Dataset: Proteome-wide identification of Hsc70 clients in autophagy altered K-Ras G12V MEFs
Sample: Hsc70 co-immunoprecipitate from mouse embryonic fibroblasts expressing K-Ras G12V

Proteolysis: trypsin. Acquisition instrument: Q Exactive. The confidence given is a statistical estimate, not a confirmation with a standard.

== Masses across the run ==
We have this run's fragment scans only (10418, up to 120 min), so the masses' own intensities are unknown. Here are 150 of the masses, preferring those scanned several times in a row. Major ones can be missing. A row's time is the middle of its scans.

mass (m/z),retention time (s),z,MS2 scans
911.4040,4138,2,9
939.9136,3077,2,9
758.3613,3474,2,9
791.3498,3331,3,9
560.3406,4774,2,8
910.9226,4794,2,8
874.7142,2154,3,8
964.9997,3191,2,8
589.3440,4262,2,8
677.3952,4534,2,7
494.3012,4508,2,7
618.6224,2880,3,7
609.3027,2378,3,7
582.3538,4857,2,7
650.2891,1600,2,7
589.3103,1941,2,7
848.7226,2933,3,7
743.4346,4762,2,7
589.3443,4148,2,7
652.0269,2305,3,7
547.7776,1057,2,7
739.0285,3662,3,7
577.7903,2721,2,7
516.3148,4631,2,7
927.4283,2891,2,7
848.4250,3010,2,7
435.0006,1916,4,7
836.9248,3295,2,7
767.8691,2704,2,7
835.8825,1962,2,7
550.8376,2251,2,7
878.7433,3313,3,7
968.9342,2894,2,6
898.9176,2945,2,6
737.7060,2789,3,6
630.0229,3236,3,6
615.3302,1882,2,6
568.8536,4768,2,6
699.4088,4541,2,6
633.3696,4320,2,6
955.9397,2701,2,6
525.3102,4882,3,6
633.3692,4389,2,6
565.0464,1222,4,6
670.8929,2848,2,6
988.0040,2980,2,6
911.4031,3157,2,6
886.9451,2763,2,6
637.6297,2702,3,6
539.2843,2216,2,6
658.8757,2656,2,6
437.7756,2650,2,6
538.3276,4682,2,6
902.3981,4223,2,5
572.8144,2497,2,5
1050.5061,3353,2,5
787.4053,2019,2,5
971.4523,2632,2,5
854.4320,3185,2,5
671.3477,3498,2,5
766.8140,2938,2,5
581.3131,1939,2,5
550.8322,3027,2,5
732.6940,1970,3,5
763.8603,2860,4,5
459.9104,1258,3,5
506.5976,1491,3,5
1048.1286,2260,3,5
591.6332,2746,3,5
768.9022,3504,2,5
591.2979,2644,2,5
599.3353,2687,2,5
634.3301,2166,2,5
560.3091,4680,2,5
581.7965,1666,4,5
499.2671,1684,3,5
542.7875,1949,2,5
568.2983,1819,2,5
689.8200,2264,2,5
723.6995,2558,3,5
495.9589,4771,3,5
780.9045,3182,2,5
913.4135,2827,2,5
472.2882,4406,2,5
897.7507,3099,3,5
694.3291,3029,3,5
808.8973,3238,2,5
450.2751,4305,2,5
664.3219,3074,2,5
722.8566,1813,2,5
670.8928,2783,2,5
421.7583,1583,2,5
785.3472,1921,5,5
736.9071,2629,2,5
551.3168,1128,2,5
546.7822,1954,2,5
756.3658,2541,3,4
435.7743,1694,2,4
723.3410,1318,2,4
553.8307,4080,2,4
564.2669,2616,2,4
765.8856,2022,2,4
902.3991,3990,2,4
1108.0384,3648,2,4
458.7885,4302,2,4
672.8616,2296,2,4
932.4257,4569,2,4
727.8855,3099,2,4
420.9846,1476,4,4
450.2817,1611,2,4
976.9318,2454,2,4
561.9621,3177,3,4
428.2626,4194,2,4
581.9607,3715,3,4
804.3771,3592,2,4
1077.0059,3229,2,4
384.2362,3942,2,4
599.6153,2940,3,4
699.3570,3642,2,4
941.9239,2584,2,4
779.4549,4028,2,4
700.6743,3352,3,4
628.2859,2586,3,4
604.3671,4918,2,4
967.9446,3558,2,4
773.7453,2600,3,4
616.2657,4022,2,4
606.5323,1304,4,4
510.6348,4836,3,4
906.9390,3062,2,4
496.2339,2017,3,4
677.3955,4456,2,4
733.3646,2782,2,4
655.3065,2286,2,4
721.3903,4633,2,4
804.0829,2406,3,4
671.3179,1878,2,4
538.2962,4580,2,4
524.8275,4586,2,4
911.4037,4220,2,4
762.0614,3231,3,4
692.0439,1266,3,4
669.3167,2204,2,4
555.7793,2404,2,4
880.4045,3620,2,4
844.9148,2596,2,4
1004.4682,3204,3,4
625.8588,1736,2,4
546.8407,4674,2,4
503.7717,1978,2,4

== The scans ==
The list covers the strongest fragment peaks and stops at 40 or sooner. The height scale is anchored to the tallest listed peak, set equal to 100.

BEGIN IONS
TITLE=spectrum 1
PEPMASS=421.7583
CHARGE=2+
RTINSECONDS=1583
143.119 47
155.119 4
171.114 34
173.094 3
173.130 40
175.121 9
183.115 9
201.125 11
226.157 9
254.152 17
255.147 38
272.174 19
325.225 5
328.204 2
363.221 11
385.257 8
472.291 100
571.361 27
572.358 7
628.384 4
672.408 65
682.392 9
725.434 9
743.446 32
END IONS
Top candidate: VATVSLPR [0.99]
Source protein: Trypsin (P00761, Sus scrofa), a common contaminant
Matched peaks:
143.119	a2
171.114	b2
173.094	AT internal
173.130	TV-CO internal
175.121	y1
183.115	TV-H2O internal
201.125	TV internal
254.152	b3-H2O
255.147	y2-NH3
272.174	y2
363.221	y7-H2O²⁺
385.257	y3
472.291	y4
571.361	y5
672.408	y6
725.434	y7-H2O
743.446	y7

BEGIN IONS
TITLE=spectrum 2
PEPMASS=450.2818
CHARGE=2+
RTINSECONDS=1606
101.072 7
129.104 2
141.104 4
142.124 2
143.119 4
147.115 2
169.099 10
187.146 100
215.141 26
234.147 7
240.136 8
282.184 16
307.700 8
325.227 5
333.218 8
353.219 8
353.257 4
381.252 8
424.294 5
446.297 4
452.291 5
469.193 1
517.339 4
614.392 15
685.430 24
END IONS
Top candidate: TIAPALVSK [0.99]
Source protein: Alpha-enolase (Eno1, P17182)
Matched peaks:
129.104	y1-H2O
141.104	AP-CO internal
147.115	y1
169.099	AP internal
187.146	a2
215.141	b2
234.147	y2
240.136	APA internal
282.184	IAP internal
307.700	y6²⁺
333.218	y3
353.219	IAPA internal
381.252	PALV internal
446.297	y4
517.339	y5
614.392	y6
685.430	y7

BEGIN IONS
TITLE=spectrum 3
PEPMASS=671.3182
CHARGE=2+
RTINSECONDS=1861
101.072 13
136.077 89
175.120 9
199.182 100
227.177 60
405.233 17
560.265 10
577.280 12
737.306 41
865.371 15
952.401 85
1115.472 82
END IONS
Top candidate: ILYSQC(cam)GDVMR [0.99]
Source protein: Myosin light polypeptide 6 (Myl6, Q60605)
Matched peaks:
101.072	immonium Q
136.077	immonium Y
175.120	y1
199.182	a2
227.177	b2
405.233	y3
577.280	y5
737.306	y6
865.371	y7
952.401	y8
1115.472	y9

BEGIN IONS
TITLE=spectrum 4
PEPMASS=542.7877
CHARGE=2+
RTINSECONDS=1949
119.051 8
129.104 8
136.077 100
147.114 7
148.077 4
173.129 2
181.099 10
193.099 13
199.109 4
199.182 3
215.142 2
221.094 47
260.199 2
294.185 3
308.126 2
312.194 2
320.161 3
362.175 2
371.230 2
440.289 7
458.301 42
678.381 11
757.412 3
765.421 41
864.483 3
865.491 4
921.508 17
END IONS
Top candidate: YGVSGYPTLK [0.99]
Source protein: Protein disulfide-isomerase A3 (Pdia3, P27773)
Matched peaks:
129.104	y1-H2O
136.077	immonium Y
147.114	y1
181.099	PT-H2O internal
193.099	a2
199.109	PT internal
215.142	TL internal
221.094	b2
260.199	y2
294.185	PTL-H2O internal
308.126	SGY internal
312.194	PTL internal
320.161	b3
362.175	YPT internal
440.289	y4-H2O
458.301	y4
678.381	y6
765.421	y7
864.483	y8
921.508	y9

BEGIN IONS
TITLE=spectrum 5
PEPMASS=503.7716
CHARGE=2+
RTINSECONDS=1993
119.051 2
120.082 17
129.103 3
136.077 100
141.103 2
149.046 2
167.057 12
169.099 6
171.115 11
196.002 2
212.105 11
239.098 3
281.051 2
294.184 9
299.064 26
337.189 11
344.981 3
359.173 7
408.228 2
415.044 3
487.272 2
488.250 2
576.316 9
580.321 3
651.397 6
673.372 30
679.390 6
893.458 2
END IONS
Top candidate: IGYPAPNFK [0.99]
Source protein: Peroxiredoxin-1 (Prdx1, P35700)
Matched peaks:
120.082	immonium F
129.103	y1-H2O
136.077	immonium Y
141.103	PA-CO internal
169.099	PA internal
171.115	b2
212.105	PN internal
294.184	y2
337.189	y6²⁺
359.173	PNF internal
408.228	y3
487.272	y4-H2O
488.250	y4-NH3
576.316	y5
673.372	y6
893.458	y8

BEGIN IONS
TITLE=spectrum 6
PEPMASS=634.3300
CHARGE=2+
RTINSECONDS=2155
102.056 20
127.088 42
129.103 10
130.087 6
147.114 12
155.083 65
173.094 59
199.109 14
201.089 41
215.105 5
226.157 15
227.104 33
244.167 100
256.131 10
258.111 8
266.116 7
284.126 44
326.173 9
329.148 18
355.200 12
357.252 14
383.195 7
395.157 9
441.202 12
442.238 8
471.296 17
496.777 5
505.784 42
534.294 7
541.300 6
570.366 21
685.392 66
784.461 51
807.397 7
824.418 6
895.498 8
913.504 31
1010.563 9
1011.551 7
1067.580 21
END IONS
Top candidate: AEGPEVDVNLPK [0.99]
Source protein: AHNAK nucleoprotein (Ahnak, E9Q616)
Matched peaks:
102.056	immonium E
127.088	GP-CO internal
129.103	y1-H2O
130.087	y1-NH3
147.114	y1
155.083	GP internal
173.094	a2
199.109	PE-CO internal
201.089	b2
215.105	VD internal
226.157	y2-H2O
227.104	PE internal
244.167	y2
258.111	b3
266.116	EGP-H2O internal
284.126	EGP internal
326.173	PEV internal
329.148	DVN internal
357.252	y3
383.195	GPEV internal
441.202	PEVD internal
471.296	y4
496.777	y9-H2O²⁺
505.784	y9²⁺
534.294	y10²⁺
570.366	y5
685.392	y6
784.461	y7
895.498	y8-H2O
913.504	y8
1010.563	y9
1067.580	y10

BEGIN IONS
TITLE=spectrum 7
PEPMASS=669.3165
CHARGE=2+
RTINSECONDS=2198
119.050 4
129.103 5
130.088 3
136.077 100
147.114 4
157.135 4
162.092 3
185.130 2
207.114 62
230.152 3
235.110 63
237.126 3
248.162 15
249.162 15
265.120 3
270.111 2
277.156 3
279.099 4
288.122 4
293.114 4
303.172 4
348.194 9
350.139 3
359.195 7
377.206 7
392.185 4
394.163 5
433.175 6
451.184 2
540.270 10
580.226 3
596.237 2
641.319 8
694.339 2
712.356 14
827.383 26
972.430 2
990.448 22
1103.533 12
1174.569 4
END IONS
Top candidate: YALYDATYETK [0.99]
Source protein: Cofilin-1 (Cfl1, P18760) (or a close relative)
Matched peaks:
129.103	y1-H2O
130.088	y1-NH3
136.077	immonium Y
147.114	y1
157.135	AL-CO internal
185.130	AL internal
207.114	a2
230.152	y2-H2O
235.110	b2
237.126	TY-CO internal
248.162	y2
249.162	LY-CO internal
265.120	TY internal
270.111	DAT-H2O internal
277.156	LY internal
279.099	YD internal
288.122	DAT internal
293.114	YE internal
348.194	b3
350.139	YDA internal
359.195	y3-H2O
377.206	y3
392.185	LYD internal
394.163	TYE internal
451.184	YDAT internal
540.270	y4
641.319	y5
694.339	y6-H2O
712.356	y6
827.383	y7
972.430	y8-H2O
990.448	y8
1103.533	y9
1174.569	y10

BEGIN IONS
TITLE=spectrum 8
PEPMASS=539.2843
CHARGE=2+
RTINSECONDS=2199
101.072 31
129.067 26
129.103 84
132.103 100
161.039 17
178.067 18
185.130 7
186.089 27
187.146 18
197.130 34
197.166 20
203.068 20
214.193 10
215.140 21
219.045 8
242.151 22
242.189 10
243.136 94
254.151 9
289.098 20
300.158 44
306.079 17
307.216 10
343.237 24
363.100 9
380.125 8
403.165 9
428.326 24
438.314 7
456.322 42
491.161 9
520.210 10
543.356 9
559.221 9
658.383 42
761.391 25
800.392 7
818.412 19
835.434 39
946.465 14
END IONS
Top candidate: KITISDCGQL [0.99]
Source protein: Peptidyl-prolyl cis-trans isomerase A (Ppia, P17742)
Matched peaks:
101.072	immonium Q
132.103	y1
161.039	CG internal
186.089	GQ internal
187.146	IT-CO internal
197.130	IT-H2O internal
203.068	SD internal
214.193	a2
215.140	IT internal
219.045	DC internal
242.151	y2-H2O
242.189	b2
243.136	y2-NH3
289.098	CGQ internal
300.158	y3-NH3
306.079	SDC internal
343.237	b3
363.100	SDCG internal
403.165	y4-NH3
428.326	a4
438.314	b4-H2O
456.322	b4
543.356	b5
658.383	b6
761.391	b7
818.412	b8
946.465	b9

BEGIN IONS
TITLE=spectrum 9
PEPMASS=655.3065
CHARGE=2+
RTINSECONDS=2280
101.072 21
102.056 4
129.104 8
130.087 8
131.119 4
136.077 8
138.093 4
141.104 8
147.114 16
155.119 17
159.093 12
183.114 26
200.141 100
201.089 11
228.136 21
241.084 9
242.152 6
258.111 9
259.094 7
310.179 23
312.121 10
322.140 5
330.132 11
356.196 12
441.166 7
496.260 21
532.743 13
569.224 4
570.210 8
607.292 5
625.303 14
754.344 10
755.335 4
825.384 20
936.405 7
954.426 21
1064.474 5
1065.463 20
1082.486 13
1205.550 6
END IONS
Top candidate: NLQEAEEWYK [0.99]
Source protein: Vimentin (Vim, P20152) (or a close relative)
Matched peaks:
101.072	immonium Q
102.056	immonium E
129.104	y1-H2O
130.087	y1-NH3
136.077	immonium Y
147.114	y1
159.093	immonium W
200.141	a2
201.089	EA internal
228.136	b2
241.084	EE-H2O internal
242.152	LQ internal
258.111	QE internal
259.094	EE internal
310.179	y2
312.121	EAE-H2O internal
330.132	EAE internal
356.196	b3
496.260	y3
532.743	y8-H2O²⁺
607.292	y4-H2O
625.303	y4
754.344	y5
825.384	y6
954.426	y7
1064.474	y8-H2O
1065.463	y8-NH3
1082.486	y8

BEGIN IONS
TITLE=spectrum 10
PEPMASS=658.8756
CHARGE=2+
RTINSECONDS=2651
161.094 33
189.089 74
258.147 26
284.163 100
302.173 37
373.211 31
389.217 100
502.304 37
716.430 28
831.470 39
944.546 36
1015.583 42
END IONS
Top candidate: TSIAIDTIINQK [0.99]
Source protein: ATP synthase F(1) complex subunit alpha, mitochondrial (Atp5f1a, Q03265)
Matched peaks:
161.094	a2
189.089	b2
258.147	y2-NH3
284.163	b3-H2O
302.173	b3
373.211	b4
389.217	y3
502.304	y4
716.430	y6
831.470	y7
944.546	y8
1015.583	y9

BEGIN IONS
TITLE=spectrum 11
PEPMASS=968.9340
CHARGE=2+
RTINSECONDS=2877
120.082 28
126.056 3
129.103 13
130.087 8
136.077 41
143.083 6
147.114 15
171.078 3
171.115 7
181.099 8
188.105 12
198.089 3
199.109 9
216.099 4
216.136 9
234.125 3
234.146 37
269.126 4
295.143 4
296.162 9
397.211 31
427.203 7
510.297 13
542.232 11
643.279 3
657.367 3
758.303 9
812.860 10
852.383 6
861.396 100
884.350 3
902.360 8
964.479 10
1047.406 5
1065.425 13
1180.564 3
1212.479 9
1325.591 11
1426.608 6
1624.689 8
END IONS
Top candidate: NTPPTMDTDGSYFLYSK [0.99]
Matched peaks:
120.082	immonium F
129.103	y1-H2O
130.087	y1-NH3
136.077	immonium Y
147.114	y1
171.115	TP-CO internal
181.099	TP-H2O internal
188.105	a2
198.089	b2-H2O
199.109	TP internal
216.099	b2
216.136	y2-H2O
234.146	y2
295.143	b3-H2O
296.162	TPP internal
397.211	y3
427.203	PPTM internal
510.297	y4
542.232	PPTMD internal
643.279	PPTMDT internal
657.367	y5
812.860	y14²⁺
852.383	y15-H2O²⁺
861.396	y15²⁺
964.479	y8
1180.564	y10
1426.608	y12

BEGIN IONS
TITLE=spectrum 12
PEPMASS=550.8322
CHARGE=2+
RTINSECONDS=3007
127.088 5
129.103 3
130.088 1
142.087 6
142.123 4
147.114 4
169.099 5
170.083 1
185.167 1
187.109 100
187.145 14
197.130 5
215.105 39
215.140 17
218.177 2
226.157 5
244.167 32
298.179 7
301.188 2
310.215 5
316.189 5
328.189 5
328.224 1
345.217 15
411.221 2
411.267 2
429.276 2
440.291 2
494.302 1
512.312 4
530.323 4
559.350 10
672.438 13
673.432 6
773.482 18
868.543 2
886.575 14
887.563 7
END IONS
Top candidate: DVLTITLTPK [0.99]
Matched peaks:
129.103	y1-H2O
130.088	y1-NH3
147.114	y1
187.109	a2
187.145	LT-CO internal
197.130	LT-H2O internal
215.105	b2
215.140	LT internal
226.157	y2-H2O
244.167	y2
298.179	TIT-H2O internal
310.215	LTI-H2O internal
316.189	TIT internal
328.189	b3
328.224	LTI internal
345.217	y3
411.221	b4-H2O
429.276	LTIT internal
440.291	y4-H2O
559.350	y5
672.438	y6
773.482	y7
886.575	y8

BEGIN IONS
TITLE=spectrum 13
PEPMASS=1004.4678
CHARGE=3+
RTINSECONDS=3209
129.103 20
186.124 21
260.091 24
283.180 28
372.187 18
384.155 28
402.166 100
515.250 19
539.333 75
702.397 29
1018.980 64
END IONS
Top candidate: SGDAAIVDM(ox)VPGKPMC(cam)VESFSDYPPLGR [0.60]; other [0.40]
Source protein: Elongation factor 1-alpha 1 (Eef1a1, P10126), if the peptide is right
Matched peaks:
186.124	GK internal
260.091	b3
283.180	PGK internal
384.155	b5-H2O
402.166	b5
515.250	b6
539.333	y5
702.397	y6
1018.980	y18²⁺

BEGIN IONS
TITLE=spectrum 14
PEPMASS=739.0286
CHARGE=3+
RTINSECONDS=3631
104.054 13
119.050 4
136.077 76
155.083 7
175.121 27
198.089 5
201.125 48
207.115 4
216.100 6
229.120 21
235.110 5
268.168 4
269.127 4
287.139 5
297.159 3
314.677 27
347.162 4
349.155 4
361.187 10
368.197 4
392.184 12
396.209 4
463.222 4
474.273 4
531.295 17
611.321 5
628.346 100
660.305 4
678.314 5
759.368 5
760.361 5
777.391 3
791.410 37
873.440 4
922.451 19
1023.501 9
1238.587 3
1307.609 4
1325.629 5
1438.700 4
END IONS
Top candidate: DLYANTVLSGGTTMYPGIADR [0.65]; DLYANTVLSGGTTMYPGLADR [0.30]
The sequence fits with Ile and with Leu.
Source protein: Actin, cytoplasmic 1 (Actb, P60710) (or a close relative)
Matched peaks, assuming the first:
104.054	immonium M
136.077	immonium Y
155.083	PG internal
175.121	y1
198.089	NT-H2O internal
201.125	a2
207.115	YA-CO internal
216.100	NT internal
229.120	b2
235.110	YA internal
268.168	PGI internal
269.127	ANT-H2O internal
287.139	ANT internal
314.677	y6²⁺
349.155	YAN internal
361.187	y3
392.184	b3
396.209	y7²⁺
463.222	b4
474.273	y4
531.295	y5
611.321	y6-NH3
628.346	y6
660.305	b6-H2O
678.314	b6
759.368	b7-H2O
760.361	b7-NH3
777.391	b7
791.410	y7
873.440	b8-NH3
922.451	y8
1023.501	y9
1238.587	y12
1307.609	y13-H2O
1325.629	y13
1438.700	y14

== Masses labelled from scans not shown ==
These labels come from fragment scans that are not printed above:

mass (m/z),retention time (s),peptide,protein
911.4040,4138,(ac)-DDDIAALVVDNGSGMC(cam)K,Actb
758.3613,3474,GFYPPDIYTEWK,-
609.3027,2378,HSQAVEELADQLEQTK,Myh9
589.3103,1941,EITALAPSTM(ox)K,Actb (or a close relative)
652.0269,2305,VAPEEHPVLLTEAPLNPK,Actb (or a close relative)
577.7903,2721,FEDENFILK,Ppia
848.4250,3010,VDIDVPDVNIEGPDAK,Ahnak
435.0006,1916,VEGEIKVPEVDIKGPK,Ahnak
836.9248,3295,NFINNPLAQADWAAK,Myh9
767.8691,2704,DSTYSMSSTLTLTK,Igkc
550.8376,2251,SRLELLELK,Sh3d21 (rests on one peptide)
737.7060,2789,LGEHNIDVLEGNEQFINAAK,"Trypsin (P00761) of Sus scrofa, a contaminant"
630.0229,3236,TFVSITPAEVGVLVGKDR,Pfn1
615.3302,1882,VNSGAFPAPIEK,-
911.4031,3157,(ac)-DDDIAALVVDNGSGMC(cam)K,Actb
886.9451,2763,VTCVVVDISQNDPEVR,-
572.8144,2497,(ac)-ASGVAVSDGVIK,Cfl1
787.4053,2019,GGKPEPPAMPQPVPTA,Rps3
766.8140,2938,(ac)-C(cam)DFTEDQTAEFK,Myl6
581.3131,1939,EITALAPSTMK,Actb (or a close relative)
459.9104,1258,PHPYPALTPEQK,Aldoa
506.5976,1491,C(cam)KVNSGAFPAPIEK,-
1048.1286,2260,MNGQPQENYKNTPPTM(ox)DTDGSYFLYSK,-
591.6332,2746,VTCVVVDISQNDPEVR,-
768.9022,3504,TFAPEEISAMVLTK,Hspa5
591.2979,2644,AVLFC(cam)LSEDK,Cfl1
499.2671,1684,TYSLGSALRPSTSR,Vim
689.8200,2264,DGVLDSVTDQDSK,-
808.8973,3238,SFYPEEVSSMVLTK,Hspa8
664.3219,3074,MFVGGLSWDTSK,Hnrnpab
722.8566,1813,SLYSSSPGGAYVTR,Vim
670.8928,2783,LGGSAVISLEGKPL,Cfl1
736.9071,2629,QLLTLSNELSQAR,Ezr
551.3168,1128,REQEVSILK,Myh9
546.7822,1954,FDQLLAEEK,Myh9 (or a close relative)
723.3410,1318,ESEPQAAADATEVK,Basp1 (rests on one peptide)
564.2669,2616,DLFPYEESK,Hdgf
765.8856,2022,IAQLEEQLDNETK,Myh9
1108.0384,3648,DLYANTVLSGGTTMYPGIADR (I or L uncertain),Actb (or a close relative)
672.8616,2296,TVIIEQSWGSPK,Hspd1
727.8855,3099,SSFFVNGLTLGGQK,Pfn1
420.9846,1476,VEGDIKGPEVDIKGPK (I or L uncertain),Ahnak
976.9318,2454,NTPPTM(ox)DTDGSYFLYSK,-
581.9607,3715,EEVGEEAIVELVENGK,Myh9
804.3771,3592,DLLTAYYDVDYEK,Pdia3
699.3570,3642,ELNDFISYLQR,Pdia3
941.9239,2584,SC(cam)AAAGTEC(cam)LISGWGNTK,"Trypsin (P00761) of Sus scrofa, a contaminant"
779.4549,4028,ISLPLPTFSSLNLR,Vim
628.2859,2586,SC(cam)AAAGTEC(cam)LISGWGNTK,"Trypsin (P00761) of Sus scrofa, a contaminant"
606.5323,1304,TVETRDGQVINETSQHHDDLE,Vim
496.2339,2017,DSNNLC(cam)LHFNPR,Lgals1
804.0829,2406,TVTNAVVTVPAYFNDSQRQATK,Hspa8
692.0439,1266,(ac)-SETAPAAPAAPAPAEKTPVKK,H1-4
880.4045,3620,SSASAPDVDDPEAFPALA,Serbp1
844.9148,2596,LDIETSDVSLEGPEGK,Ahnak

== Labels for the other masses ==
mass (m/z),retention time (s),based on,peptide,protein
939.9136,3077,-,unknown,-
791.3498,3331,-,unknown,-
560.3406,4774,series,"probably a PEG-type polymer or detergent, one of a series with steps of C2H4O",-
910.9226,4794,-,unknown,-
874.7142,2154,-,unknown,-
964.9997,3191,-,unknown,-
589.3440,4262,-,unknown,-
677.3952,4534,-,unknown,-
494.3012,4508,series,"probably a PEG-type polymer or detergent, one of a series with steps of C2H4O",-
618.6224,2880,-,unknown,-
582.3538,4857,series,"probably a PEG-type polymer or detergent, one of a series with steps of C2H4O",-
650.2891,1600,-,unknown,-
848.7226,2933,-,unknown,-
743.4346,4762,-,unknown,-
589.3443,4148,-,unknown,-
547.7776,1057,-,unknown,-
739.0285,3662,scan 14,DLYANTVLSGGTTMYPGIADR (I or L uncertain),Actb (or a close relative)
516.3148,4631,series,"probably a PEG-type polymer or detergent, one of a series with steps of C2H4O",-
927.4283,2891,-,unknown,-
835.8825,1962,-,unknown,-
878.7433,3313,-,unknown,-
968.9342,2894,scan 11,NTPPTMDTDGSYFLYSK,-
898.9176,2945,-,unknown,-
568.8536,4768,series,"probably a PEG-type polymer or detergent, one of a series with steps of C2H4O",-
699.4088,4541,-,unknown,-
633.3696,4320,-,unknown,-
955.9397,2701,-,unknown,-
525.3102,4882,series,"probably a PEG-type polymer or detergent, one of a series with steps of C2H4O",-
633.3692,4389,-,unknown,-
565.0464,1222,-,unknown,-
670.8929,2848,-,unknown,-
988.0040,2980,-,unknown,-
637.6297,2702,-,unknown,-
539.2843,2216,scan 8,KITISDCGQL,Ppia
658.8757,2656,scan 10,TSIAIDTIINQK,Atp5f1a
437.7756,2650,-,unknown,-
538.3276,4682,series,"probably a PEG-type polymer or detergent, one of a series with steps of C2H4O",-
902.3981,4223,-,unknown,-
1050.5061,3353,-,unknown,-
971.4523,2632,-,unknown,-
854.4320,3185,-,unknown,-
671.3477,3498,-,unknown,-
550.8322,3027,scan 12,DVLTITLTPK,-
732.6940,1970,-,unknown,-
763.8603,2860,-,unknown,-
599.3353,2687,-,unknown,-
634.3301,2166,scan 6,AEGPEVDVNLPK,Ahnak
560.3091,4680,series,"probably a PEG-type polymer or detergent, one of a series with steps of C2H4O",-
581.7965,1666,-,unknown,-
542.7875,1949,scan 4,YGVSGYPTLK,Pdia3
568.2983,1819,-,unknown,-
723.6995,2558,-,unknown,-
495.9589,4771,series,"probably a PEG-type polymer or detergent, one of a series with steps of C2H4O",-
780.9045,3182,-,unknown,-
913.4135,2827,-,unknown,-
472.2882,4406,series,"probably a PEG-type polymer or detergent, one of a series with steps of C2H4O",-
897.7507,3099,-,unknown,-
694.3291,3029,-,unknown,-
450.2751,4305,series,"probably a PEG-type polymer or detergent, one of a series with steps of C2H4O",-
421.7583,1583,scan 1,VATVSLPR,"Trypsin (P00761) of Sus scrofa, a contaminant"
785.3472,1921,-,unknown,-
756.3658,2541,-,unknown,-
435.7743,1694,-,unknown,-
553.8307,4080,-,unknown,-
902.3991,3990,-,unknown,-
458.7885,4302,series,"probably a PEG-type polymer or detergent, one of a series with steps of C2H4O",-
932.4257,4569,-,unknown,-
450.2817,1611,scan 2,TIAPALVSK,Eno1
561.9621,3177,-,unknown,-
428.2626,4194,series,"probably a PEG-type polymer or detergent, one of a series with steps of C2H4O",-
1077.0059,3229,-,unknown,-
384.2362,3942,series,"probably a PEG-type polymer or detergent, one of a series with steps of C2H4O",-
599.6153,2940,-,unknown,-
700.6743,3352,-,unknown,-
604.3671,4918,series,"probably a PEG-type polymer or detergent, one of a series with steps of C2H4O",-
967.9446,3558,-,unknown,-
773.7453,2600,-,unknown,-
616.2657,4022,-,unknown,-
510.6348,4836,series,"probably a PEG-type polymer or detergent, one of a series with steps of C2H4O",-
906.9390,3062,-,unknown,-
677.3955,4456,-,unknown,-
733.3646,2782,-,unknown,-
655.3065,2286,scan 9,NLQEAEEWYK,Vim (or a close relative)
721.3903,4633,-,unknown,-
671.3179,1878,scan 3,ILYSQC(cam)GDVMR,Myl6
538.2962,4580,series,"probably a PEG-type polymer or detergent, one of a series with steps of C2H4O",-
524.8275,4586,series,"probably a PEG-type polymer or detergent, one of a series with steps of C2H4O",-
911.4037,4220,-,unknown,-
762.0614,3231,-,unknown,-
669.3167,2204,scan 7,YALYDATYETK,Cfl1 (or a close relative)
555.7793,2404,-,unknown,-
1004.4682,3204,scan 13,SGDAAIVDM(ox)VPGKPMC(cam)VESFSDYPPLGR (uncertain),"Eef1a1, if the peptide is right"
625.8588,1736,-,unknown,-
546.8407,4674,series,"probably a PEG-type polymer or detergent, one of a series with steps of C2H4O",-
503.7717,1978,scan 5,IGYPAPNFK,Prdx1

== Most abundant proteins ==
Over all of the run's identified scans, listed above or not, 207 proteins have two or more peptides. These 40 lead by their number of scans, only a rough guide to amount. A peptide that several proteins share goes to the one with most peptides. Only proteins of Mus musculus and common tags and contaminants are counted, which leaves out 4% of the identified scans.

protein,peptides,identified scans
"Myosin-9 (Myh9, Q8VDD5)",82,159
"AHNAK nucleoprotein (Ahnak, E9Q616)",113,157
"Actin, cytoplasmic 1 (Actb, P60710)",22,95
"Vimentin (Vim, P20152)",29,52
"Heat shock cognate 71 kDa protein (Hspa8, P63017)",23,49
"Peptidyl-prolyl cis-trans isomerase A (Ppia, P17742)",12,36
"Filamin-B (Flnb, Q80X90)",31,32
"Albumin (ALB, P02769, Bos taurus), a common contaminant",19,31
"Plectin (Plec, Q9QXS1)",26,29
"Protein disulfide-isomerase A3 (Pdia3, P27773)",18,26
"Cofilin-1 (Cfl1, P18760)",10,26
"Tropomyosin alpha-1 chain (Tpm1, P58771)",12,23
"Elongation factor 1-alpha 1 (Eef1a1, P10126)",11,23
"Glyceraldehyde-3-phosphate dehydrogenase (Gapdh, P16858)",13,22
"Trypsin (P00761, Sus scrofa), a common contaminant",5,21
"Histone H1.2 (H1-2, P15864)",11,20
"THO complex subunit 4 (Alyref, O08583)",8,20
"Endoplasmic reticulum chaperone BiP (Hspa5, P20029)",15,19
"Phosphoglycerate kinase 1 (Pgk1, P09411)",14,19
"Myosin light polypeptide 6 (Myl6, Q60605)",9,19
"Fructose-bisphosphate aldolase A (Aldoa, P05064)",10,18
"Filamin-A (Flna, Q8BTM8)",17,17
"Alpha-enolase (Eno1, P17182)",11,17
"Serotransferrin (TF, Q29443, Bos taurus), a common contaminant",13,16
"Myosin-10 (Myh10, Q61879)",11,15
"Heat shock protein HSP 90-beta (Hsp90ab1, P11499)",9,15
"Polyadenylate-binding protein 1 (Pabpc1, P29341)",11,14
"Moesin (Msn, P26041)",11,14
"Tubulin alpha-1B chain (Tuba1b, P05213) (or a close relative)",9,14
"Actin, cytoplasmic 2 (Actg1, P63260)",2,14
"Stress-induced-phosphoprotein 1 (Stip1, Q60864)",10,13
"Galectin-1 (Lgals1, P16045)",6,13
"10 kDa heat shock protein, mitochondrial (Hspe1, Q64433)",8,12
"60 kDa heat shock protein, mitochondrial (Hspd1, P63038)",7,12
"PDZ and LIM domain protein 1 (Pdlim1, O70400)",8,11
"Large ribosomal subunit protein P2 (Rplp2, P99027)",7,11
"Peroxiredoxin-1 (Prdx1, P35700)",7,11
"MAb 31C6 heavy chain (HC, A0A0B6VMB2)",6,11
"Malate dehydrogenase, mitochondrial (Mdh2, P08249)",9,10
"Triosephosphate isomerase (Tpi1, P17751)",7,10